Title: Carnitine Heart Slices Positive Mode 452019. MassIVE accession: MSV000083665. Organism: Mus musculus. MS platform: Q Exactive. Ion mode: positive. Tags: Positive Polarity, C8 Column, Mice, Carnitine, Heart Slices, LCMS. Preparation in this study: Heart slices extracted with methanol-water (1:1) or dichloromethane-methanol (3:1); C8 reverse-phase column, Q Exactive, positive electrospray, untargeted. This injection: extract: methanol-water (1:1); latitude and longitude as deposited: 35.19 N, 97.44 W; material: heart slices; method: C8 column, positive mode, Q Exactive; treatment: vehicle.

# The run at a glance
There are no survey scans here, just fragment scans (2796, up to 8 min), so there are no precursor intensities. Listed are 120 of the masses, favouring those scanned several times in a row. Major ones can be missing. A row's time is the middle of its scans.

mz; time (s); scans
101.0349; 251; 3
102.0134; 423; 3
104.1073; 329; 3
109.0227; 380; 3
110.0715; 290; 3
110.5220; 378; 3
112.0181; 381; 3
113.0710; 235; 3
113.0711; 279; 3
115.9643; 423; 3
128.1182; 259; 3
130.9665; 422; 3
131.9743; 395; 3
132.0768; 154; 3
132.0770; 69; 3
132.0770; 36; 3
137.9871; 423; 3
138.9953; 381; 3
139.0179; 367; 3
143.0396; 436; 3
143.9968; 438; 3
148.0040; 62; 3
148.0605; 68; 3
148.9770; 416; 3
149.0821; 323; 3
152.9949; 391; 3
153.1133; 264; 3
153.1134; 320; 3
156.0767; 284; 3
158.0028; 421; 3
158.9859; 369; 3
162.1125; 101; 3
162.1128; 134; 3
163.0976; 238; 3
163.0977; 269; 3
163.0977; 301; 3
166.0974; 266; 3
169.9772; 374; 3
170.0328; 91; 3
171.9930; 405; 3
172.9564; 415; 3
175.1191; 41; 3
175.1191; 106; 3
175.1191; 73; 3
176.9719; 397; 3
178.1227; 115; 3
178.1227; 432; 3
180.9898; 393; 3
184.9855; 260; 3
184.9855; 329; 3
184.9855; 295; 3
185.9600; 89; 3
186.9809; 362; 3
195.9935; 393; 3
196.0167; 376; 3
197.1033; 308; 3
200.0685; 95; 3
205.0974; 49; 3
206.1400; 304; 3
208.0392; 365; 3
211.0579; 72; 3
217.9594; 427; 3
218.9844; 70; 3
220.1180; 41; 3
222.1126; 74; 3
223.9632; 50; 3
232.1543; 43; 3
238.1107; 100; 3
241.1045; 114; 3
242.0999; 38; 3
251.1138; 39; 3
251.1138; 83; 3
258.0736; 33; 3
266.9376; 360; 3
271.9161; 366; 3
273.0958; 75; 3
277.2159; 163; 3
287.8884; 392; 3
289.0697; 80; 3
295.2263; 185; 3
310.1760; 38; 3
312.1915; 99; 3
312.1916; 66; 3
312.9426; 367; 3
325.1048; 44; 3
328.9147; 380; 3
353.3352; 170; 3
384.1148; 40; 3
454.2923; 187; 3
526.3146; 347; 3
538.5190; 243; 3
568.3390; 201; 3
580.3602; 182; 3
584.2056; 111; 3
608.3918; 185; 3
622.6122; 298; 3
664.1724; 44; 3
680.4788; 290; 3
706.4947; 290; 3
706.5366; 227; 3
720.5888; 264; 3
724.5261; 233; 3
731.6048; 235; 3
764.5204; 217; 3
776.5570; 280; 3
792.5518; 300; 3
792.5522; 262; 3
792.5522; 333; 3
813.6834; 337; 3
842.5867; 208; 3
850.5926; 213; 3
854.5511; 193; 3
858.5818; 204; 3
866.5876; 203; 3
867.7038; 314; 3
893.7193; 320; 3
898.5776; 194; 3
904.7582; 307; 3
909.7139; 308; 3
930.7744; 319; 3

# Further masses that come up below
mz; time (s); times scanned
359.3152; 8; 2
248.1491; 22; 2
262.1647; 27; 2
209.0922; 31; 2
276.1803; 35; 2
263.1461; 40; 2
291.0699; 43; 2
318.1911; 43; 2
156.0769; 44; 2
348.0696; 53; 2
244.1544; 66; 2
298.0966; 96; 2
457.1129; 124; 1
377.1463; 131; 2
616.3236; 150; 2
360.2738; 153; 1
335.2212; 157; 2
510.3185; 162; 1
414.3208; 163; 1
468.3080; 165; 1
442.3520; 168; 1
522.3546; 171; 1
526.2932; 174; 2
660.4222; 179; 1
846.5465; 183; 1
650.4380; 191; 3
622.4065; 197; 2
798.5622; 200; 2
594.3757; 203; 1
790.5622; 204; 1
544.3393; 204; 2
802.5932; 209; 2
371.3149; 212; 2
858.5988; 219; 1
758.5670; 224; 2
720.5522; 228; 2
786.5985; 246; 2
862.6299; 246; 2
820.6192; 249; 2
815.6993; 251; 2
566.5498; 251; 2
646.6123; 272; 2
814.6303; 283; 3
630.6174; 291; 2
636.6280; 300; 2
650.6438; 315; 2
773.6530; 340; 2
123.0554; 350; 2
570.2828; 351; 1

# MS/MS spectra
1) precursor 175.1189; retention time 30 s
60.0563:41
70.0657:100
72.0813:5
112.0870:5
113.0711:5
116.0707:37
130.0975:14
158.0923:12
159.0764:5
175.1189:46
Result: [M+H]+ of Arginine (C6H14N4O2); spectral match. N=C(N)NCCCC(N)C(=O)O.
Annotated peaks:
175.1189 C6H15N4O2+ (precursor)
158.0923 C6H12N3O2+ loss of NH3
130.0975 C5H12N3O+ loss of CH3NO
116.0707 C5H10NO2+ (piece *CCCC(N)C(=O)O)
112.0870 C5H10N3+ loss of CH5NO2
72.0813 C4H10N+
70.0657 C4H8N+

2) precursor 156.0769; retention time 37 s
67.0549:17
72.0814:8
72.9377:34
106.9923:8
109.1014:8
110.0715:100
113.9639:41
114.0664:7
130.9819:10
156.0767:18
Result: C6H9N3O2, seen as [M+H]+; assigned to histidine, NC(Cc1c[nH]cn1)C(=O)O. Estimated probability 0.91. Class: Carboxylic acids and derivatives.
Annotated peaks:
156.0767 C6H10N3O2+ (precursor)
114.0664 C4H8N3O+ loss of C2H2O
110.0715 C5H8N3+ histidine immonium
72.0814 C4H10N+ loss of C2N2O2
67.0549 C5H7+ loss of CH3N3O2
Candidates for C6H9N3O2 [M+H]+, with the chance of each:
histidine, NC(Cc1c[nH]cn1)C(=O)O, p=91%
not listed, p=9%

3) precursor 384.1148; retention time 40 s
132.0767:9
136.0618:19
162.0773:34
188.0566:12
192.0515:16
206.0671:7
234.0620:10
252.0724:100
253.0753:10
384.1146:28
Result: C14H17N5O8, [M+H]+: S-N6-succinyladenosine or an isomer (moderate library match). O1C(CO)C(O)C(O)C1n1cnc2c(NC(CC(=O)O)C(=O)O)ncnc21

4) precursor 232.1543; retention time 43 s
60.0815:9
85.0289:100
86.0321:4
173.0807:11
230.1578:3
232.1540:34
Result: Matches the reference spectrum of CAR 4:0: C11H21NO4, ion [M+H]+.
Annotated peaks:
232.1540 C11H22NO4+ (precursor)
173.0807 C8H13O4+ loss of C3H9N
85.0289 C4H5O2+
60.0815 C3H10N+

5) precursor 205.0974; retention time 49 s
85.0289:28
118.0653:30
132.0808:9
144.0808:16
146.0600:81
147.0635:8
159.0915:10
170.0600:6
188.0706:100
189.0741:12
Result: [M+H]+ of Tryptophan (C11H12N2O2); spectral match. NC(Cc1c[nH]c2ccccc12)C(=O)O Could also be O=C(O)CNCc1c[nH]c2ccccc12.
Annotated peaks:
188.0706 C11H10NO2+ loss of NH3
170.0600 C11H8NO+ loss of H2O + NH3
159.0915 C10H11N2+ loss of CH2O2
146.0600 C9H8NO+ loss of C2H5NO
144.0808 C10H10N+ loss of CH3NO2
132.0808 C9H10N+ loss of C2H3NO2
118.0653 C8H8N+ loss of C3H5NO2

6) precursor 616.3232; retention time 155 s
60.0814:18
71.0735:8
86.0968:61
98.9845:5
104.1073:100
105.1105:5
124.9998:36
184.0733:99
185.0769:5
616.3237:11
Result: Tentatively the lipid LPC 22:6;O3 (C30H50NO10P, [M+H]+). Estimated probability 0.67.
Annotated peaks:
616.3237 C30H51NO10P+ (precursor)
124.9998 C2H6O4P+
104.1073 C5H14NO+
98.9845 H4O4P+
86.0968 C5H12N+
60.0814 C3H10N+

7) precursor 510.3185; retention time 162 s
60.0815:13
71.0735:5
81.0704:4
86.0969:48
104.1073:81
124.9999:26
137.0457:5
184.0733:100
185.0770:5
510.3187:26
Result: Tentatively the lipid LPC 16:1;O (C24H48NO8P, [M+H]+). Estimated probability 0.96.
Annotated peaks:
510.3187 C24H49NO8P+ (precursor)
137.0457 C4H9O5+
124.9999 C2H6O4P+
104.1073 C5H14NO+
86.0969 C5H12N+
81.0704 C6H9+
60.0815 C3H10N+

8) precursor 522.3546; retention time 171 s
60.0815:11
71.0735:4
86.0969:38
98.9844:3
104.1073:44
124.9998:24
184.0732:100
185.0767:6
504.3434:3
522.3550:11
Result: Lipid: LPC 18:1 (C26H52NO7P, [M+H]+).
Annotated peaks:
522.3550 C26H53NO7P+ (precursor)
124.9998 C2H6O4P+
104.1073 C5H14NO+
86.0969 C5H12N+
60.0815 C3H10N+

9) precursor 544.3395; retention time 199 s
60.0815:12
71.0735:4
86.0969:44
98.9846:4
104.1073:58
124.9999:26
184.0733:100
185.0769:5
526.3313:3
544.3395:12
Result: LPC 20:4, C28H50NO7P, [M+H]+; lysophosphatidylcholine by its class-specific fragments.
Annotated peaks:
544.3395 C28H51NO7P+ (precursor)
124.9999 C2H6O4P+
104.1073 C5H14NO+
86.0969 C5H12N+
60.0815 C3H10N+

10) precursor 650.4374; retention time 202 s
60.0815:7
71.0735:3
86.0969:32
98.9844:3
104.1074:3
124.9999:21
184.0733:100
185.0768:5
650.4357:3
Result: Probably PC 25:1;O, C33H65NO9P, as [M]+. Estimated probability 0.70.
Annotated peaks:
650.4357 C33H65NO9P+ (precursor)
124.9999 C2H6O4P+
86.0969 C5H12N+
60.0815 C3H10N+

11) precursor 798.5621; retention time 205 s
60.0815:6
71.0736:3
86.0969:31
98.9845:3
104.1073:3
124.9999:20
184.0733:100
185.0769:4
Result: Lipid PC 36:4;O (C44H80NO9P, [M+H]+); chains and positions are not fixed. Estimated probability 0.95.
Annotated peaks:
124.9999 C2H6O4P+
86.0969 C5H12N+
60.0815 C3H10N+

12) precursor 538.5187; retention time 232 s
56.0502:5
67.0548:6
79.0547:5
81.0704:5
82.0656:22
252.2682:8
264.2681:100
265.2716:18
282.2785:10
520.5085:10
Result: Lipid: Cer 18:1;O2/16:0 (C34H67NO3, [M+H]+).
Annotated peaks:
520.5085 C34H66NO2+ loss of H2O
252.2682 C17H34N+
82.0656 C5H8N+
81.0704 C6H9+
79.0547 C6H7+
67.0548 C5H7+
56.0502 C3H6N+

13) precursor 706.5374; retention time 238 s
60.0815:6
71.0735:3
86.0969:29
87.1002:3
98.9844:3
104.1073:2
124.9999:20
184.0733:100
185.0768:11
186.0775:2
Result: Lipid: PC 30:0 (C38H76NO8P, [M+H]+). Only the total of carbons and double bonds is known.
Annotated peaks:
124.9999 C2H6O4P+
86.0969 C5H12N+
60.0815 C3H10N+

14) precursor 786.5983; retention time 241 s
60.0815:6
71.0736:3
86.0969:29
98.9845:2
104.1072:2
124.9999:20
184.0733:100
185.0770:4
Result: Lipid: PC 36:2 (C44H84NO8P, [M+H]+).
Annotated peaks:
124.9999 C2H6O4P+
86.0969 C5H12N+
60.0815 C3H10N+

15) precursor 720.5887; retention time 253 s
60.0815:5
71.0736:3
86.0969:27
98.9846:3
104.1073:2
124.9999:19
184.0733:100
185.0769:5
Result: ether phosphatidylcholine; PC O-32:0; C40H82NO7P; [M+H]+.
Annotated peaks:
124.9999 C2H6O4P+
86.0969 C5H12N+
60.0815 C3H10N+

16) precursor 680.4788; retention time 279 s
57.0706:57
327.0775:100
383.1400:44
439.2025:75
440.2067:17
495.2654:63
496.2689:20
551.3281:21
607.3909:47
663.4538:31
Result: [M+NH4]+ of C42H63O4P, probably Tris(2,4-di-tert-butylphenyl)phosphate, CC(C)(C)c1ccc(OP(=O)(Oc2ccc(C(C)(C)C)cc2C(C)(C)C)Oc2ccc(C(C)(C)C)cc2C(C)(C)C)c(C(C)(C)C)c1. Estimated probability 0.72.
Annotated peaks:
663.4538 C42H64O4P+ loss of NH3
607.3909 C38H56O4P+ loss of C4H11N
551.3281 C34H48O4P+
495.2654 C30H40O4P+
327.0775 C18H16O4P+
57.0706 C4H9+ (piece *C(C)(C)C)
Candidates for C42H63O4P [M+NH4]+, with the chance of each:
Tris(2,4-di-tert-butylphenyl)phosphate, CC(C)(C)c1ccc(OP(=O)(Oc2ccc(C(C)(C)C)cc2C(C)(C)C)Oc2ccc(C(C)(C)C)cc2C(C)(C)C)c(C(C)(C)C)c1, p=72%
not listed, p=28%

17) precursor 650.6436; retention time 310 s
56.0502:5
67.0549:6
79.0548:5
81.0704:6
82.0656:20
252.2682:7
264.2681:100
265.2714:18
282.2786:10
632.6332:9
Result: Cer 18:1;O2/24:0, C42H83NO3, [M+H]+; ceramide by its class-specific fragments.
Annotated peaks:
632.6332 C42H82NO2+ loss of H2O
264.2681 C18H34N+
252.2682 C17H34N+
82.0656 C5H8N+
81.0704 C6H9+
79.0548 C6H7+
67.0549 C5H7+
56.0502 C3H6N+

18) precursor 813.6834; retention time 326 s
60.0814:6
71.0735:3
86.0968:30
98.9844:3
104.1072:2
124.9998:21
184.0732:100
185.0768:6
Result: [M+H]+ of SM 42:2;O2, C47H93N2O6P (rule-based lipid annotation). Only the total of carbons and double bonds is known.
Annotated peaks:
124.9998 C2H6O4P+
86.0968 C5H12N+
60.0814 C3H10N+

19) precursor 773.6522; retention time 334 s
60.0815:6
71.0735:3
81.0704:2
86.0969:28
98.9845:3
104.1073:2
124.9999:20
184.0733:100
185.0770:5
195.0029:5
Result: Lipid: SM 39:1;O2 (C44H89N2O6P, [M+H]+).
Annotated peaks:
124.9999 C2H6O4P+
86.0969 C5H12N+
60.0815 C3H10N+

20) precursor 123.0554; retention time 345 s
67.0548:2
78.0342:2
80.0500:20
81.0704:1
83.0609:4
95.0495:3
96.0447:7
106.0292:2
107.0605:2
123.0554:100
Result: Tentatively Nicotinamide, NC(=O)c1cccnc1 or a related isomer (C6H6N2O, [M+H]+). Estimated probability 0.66. Class: Pyridines and derivatives.
Annotated peaks:
123.0554 C6H7N2O+ (precursor)
106.0292 C6H4NO+ loss of NH3
96.0447 C5H6NO+ loss of HCN
80.0500 C5H6N+ loss of HNCO
78.0342 C5H4N+ loss of CH3NO
67.0548 C5H7+ loss of CN2O
Candidates for C6H6N2O [M+H]+, with the chance of each:
Nicotinamide, NC(=O)c1cccnc1, p=40%
not listed, p=60%

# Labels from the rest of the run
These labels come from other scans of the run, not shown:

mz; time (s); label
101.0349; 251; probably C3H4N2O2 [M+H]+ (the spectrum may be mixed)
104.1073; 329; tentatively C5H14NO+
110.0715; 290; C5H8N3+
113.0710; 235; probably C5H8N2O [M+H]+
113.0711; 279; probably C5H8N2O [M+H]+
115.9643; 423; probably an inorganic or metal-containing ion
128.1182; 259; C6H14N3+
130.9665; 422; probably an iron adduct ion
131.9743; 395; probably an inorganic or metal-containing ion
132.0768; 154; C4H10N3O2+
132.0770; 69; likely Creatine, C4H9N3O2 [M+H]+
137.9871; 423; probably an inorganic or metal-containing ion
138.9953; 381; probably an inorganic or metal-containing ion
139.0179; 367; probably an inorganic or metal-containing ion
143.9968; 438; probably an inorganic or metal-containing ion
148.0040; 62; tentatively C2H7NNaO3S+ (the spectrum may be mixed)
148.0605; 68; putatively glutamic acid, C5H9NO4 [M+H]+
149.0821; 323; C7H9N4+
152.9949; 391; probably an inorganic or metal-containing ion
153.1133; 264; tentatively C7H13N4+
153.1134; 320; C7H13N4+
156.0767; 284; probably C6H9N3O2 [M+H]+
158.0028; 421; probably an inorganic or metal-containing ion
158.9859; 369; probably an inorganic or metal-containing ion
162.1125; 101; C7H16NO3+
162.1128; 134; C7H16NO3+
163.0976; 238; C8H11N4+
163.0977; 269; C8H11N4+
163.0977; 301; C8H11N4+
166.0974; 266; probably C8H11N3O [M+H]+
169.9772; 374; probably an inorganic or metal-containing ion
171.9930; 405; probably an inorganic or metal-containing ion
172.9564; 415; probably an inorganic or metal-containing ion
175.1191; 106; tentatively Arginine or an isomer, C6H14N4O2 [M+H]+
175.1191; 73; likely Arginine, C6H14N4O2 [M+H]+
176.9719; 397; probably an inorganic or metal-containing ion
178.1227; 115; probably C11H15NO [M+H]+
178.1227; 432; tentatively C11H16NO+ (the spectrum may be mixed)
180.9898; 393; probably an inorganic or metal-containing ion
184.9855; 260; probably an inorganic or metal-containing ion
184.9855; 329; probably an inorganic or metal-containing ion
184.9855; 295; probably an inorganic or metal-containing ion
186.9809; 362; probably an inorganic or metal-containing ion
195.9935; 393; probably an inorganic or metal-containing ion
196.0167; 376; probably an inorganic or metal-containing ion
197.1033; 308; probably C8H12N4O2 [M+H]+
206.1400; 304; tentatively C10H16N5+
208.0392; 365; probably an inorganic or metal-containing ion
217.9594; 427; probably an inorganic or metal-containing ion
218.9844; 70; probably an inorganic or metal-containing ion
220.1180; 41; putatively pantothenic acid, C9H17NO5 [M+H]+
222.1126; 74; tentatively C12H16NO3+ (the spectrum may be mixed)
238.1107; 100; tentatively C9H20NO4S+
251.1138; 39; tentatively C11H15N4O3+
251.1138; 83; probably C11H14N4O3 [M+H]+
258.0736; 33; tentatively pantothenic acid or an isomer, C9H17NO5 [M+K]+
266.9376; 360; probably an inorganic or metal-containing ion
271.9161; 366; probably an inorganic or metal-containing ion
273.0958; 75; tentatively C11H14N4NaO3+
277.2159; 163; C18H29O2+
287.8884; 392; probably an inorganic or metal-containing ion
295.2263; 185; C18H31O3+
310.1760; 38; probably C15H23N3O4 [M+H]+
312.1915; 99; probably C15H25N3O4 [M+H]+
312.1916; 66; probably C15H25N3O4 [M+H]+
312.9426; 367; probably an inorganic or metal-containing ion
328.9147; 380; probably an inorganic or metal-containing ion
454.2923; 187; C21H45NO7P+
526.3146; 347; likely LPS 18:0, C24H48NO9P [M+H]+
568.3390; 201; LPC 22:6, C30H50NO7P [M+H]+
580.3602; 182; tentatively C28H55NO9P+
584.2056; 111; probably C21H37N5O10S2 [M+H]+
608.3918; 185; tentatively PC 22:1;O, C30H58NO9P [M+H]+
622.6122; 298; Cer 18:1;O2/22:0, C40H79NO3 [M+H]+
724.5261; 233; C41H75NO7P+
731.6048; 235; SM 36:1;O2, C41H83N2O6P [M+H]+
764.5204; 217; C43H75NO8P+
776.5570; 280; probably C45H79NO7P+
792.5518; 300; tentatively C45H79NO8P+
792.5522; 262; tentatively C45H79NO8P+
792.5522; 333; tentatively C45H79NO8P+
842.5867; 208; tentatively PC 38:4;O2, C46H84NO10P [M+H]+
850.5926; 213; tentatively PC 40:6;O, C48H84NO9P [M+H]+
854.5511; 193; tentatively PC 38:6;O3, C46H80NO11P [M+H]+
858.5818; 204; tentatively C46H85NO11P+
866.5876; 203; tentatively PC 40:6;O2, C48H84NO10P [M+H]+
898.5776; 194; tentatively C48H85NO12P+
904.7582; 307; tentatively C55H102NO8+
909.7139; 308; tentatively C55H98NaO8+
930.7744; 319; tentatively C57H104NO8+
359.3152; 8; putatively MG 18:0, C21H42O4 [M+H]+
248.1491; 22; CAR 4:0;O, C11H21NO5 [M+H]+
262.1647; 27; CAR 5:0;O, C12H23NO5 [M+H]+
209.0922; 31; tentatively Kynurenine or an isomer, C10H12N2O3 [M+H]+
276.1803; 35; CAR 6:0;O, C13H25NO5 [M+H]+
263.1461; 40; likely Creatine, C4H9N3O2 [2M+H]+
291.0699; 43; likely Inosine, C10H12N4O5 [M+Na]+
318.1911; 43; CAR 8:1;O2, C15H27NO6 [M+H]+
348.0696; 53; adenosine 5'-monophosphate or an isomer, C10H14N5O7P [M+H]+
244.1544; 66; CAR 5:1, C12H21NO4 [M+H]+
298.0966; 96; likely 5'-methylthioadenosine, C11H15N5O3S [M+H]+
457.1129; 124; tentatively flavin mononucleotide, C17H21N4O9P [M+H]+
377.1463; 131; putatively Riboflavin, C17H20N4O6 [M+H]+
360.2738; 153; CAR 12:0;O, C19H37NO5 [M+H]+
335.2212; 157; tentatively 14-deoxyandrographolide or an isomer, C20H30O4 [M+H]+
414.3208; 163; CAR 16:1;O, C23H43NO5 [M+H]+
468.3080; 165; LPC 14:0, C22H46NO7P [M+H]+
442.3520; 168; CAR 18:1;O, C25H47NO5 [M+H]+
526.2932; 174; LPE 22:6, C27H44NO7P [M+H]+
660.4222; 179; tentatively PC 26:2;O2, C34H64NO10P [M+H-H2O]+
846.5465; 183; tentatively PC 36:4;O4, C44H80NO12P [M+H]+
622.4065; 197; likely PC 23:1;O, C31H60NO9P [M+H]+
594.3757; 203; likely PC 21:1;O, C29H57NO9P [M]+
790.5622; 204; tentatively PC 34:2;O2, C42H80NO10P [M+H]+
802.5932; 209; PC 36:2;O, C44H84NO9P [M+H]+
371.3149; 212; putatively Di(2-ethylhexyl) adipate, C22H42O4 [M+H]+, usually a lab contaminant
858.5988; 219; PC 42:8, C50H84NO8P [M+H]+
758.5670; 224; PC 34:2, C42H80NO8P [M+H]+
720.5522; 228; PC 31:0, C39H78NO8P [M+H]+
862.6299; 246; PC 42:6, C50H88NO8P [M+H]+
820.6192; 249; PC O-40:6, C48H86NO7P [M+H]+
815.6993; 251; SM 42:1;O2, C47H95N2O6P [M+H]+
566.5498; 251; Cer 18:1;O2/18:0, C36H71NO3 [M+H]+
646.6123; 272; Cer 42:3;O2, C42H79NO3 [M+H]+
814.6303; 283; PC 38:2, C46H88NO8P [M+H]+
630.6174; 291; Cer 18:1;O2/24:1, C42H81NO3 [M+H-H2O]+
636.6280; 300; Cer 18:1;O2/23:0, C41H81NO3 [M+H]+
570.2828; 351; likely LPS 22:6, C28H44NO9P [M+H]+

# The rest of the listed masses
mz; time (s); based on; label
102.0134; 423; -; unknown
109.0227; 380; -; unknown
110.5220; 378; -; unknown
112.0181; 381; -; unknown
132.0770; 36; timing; probably [M+H]+ of the molecule that gives 263.1461 (likely Creatine)
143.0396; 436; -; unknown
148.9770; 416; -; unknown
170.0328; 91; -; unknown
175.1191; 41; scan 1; putatively Arginine, C6H14N4O2 [M+H]+
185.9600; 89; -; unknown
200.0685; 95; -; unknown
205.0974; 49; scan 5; putatively Tryptophan or an isomer, C11H12N2O2 [M+H]+
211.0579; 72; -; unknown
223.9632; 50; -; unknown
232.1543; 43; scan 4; putatively CAR 4:0, C11H21NO4 [M+H]+
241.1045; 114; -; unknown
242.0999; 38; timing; probably [M+Na]+ of the molecule that gives 220.1180 (putatively pantothenic acid)
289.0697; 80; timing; probably [M+K]+ of the molecule that gives 251.1138 (C11H14N4O3)
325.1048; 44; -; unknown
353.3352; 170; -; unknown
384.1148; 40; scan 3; tentatively S-N6-succinyladenosine or an isomer, C14H17N5O8 [M+H]+
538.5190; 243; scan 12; Cer 18:1;O2/16:0, C34H67NO3 [M+H]+
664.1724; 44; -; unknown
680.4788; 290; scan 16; likely Tris(2,4-di-tert-butylphenyl)phosphate, C42H63O4P [M+NH4]+, usually a lab contaminant
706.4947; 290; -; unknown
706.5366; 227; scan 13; PC 30:0, C38H76NO8P [M+H]+
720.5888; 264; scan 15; PC O-32:0, C40H82NO7P [M+H]+
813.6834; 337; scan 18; SM 42:2;O2, C47H93N2O6P [M+H]+
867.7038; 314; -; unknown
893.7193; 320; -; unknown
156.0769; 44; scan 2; histidine, C6H9N3O2 [M+H]+
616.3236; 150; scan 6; tentatively LPC 22:6;O3, C30H50NO10P [M+H]+
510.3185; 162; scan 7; tentatively LPC 16:1;O, C24H48NO8P [M+H]+
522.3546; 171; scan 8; LPC 18:1, C26H52NO7P [M+H]+
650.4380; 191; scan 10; likely PC 25:1;O, C33H65NO9P [M]+
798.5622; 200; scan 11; PC 36:4;O, C44H80NO9P [M+H]+
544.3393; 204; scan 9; LPC 20:4, C28H50NO7P [M+H]+
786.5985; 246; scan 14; PC 36:2, C44H84NO8P [M+H]+
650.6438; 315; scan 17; Cer 18:1;O2/24:0, C42H83NO3 [M+H]+
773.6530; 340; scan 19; SM 39:1;O2, C44H89N2O6P [M+H]+
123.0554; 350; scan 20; tentatively Nicotinamide or an isomer, C6H6N2O [M+H]+

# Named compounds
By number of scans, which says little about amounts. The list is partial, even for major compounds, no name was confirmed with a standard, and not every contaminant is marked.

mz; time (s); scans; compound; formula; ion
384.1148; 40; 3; tentatively S-N6-succinyladenosine or an isomer; C14H17N5O8; [M+H]+
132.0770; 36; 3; likely Creatine; C4H9N3O2; probably [M+H]+
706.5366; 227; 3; PC 30:0; C38H76NO8P; [M+H]+
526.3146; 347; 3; likely LPS 18:0; C24H48NO9P; [M+H]+
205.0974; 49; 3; putatively Tryptophan or an isomer; C11H12N2O2; [M+H]+
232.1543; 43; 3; putatively CAR 4:0; C11H21NO4; [M+H]+
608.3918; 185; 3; tentatively PC 22:1;O; C30H58NO9P; [M+H]+
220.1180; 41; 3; putatively pantothenic acid; C9H17NO5; [M+H]+
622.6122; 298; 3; Cer 18:1;O2/22:0; C40H79NO3; [M+H]+
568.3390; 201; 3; LPC 22:6; C30H50NO7P; [M+H]+
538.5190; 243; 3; Cer 18:1;O2/16:0; C34H67NO3; [M+H]+
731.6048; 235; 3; SM 36:1;O2; C41H83N2O6P; [M+H]+
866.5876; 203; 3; tentatively PC 40:6;O2; C48H84NO10P; [M+H]+
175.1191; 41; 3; putatively Arginine; C6H14N4O2; [M+H]+
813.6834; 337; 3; SM 42:2;O2; C47H93N2O6P; [M+H]+
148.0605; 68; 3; putatively glutamic acid; C5H9NO4; [M+H]+
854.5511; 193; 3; tentatively PC 38:6;O3; C46H80NO11P; [M+H]+
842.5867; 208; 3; tentatively PC 38:4;O2; C46H84NO10P; [M+H]+
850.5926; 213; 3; tentatively PC 40:6;O; C48H84NO9P; [M+H]+
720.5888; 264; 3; PC O-32:0; C40H82NO7P; [M+H]+
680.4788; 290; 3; likely Tris(2,4-di-tert-butylphenyl)phosphate, usually a lab contaminant; C42H63O4P; [M+NH4]+
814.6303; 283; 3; PC 38:2; C46H88NO8P; [M+H]+
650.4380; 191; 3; likely PC 25:1;O; C33H65NO9P; [M]+
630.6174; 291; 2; Cer 18:1;O2/24:1; C42H81NO3; [M+H-H2O]+
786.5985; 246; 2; PC 36:2; C44H84NO8P; [M+H]+
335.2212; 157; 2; tentatively 14-deoxyandrographolide or an isomer; C20H30O4; [M+H]+
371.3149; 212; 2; putatively Di(2-ethylhexyl) adipate, usually a lab contaminant; C22H42O4; [M+H]+
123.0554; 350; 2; tentatively Nicotinamide or an isomer; C6H6N2O; [M+H]+
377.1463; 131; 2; putatively Riboflavin; C17H20N4O6; [M+H]+
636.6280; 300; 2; Cer 18:1;O2/23:0; C41H81NO3; [M+H]+
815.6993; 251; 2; SM 42:1;O2; C47H95N2O6P; [M+H]+
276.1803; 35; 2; CAR 6:0;O; C13H25NO5; [M+H]+
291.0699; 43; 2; likely Inosine; C10H12N4O5; [M+Na]+
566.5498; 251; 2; Cer 18:1;O2/18:0; C36H71NO3; [M+H]+
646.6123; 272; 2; Cer 42:3;O2; C42H79NO3; [M+H]+
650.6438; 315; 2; Cer 18:1;O2/24:0; C42H83NO3; [M+H]+
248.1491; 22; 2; CAR 4:0;O; C11H21NO5; [M+H]+
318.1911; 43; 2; CAR 8:1;O2; C15H27NO6; [M+H]+
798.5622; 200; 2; PC 36:4;O; C44H80NO9P; [M+H]+
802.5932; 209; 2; PC 36:2;O; C44H84NO9P; [M+H]+
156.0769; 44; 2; histidine; C6H9N3O2; [M+H]+
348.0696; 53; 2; adenosine 5'-monophosphate or an isomer; C10H14N5O7P; [M+H]+
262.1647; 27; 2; CAR 5:0;O; C12H23NO5; [M+H]+
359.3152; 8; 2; putatively MG 18:0; C21H42O4; [M+H]+
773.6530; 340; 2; SM 39:1;O2; C44H89N2O6P; [M+H]+
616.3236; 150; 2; tentatively LPC 22:6;O3; C30H50NO10P; [M+H]+
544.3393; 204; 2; LPC 20:4; C28H50NO7P; [M+H]+
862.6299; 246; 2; PC 42:6; C50H88NO8P; [M+H]+
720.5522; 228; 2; PC 31:0; C39H78NO8P; [M+H]+
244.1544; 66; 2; CAR 5:1; C12H21NO4; [M+H]+
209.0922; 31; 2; tentatively Kynurenine or an isomer; C10H12N2O3; [M+H]+
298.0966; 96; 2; likely 5'-methylthioadenosine; C11H15N5O3S; [M+H]+
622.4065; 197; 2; likely PC 23:1;O; C31H60NO9P; [M+H]+
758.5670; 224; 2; PC 34:2; C42H80NO8P; [M+H]+
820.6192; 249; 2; PC O-40:6; C48H86NO7P; [M+H]+
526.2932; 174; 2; LPE 22:6; C27H44NO7P; [M+H]+
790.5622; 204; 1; tentatively PC 34:2;O2; C42H80NO10P; [M+H]+
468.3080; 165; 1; LPC 14:0; C22H46NO7P; [M+H]+
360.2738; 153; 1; CAR 12:0;O; C19H37NO5; [M+H]+
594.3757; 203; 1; likely PC 21:1;O; C29H57NO9P; [M]+
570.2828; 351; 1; likely LPS 22:6; C28H44NO9P; [M+H]+
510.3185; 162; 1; tentatively LPC 16:1;O; C24H48NO8P; [M+H]+
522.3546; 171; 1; LPC 18:1; C26H52NO7P; [M+H]+
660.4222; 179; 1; tentatively PC 26:2;O2; C34H64NO10P; [M+H-H2O]+
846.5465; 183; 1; tentatively PC 36:4;O4; C44H80NO12P; [M+H]+
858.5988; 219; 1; PC 42:8; C50H84NO8P; [M+H]+
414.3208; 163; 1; CAR 16:1;O; C23H43NO5; [M+H]+
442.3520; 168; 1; CAR 18:1;O; C25H47NO5; [M+H]+
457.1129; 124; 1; tentatively flavin mononucleotide; C17H21N4O9P; [M+H]+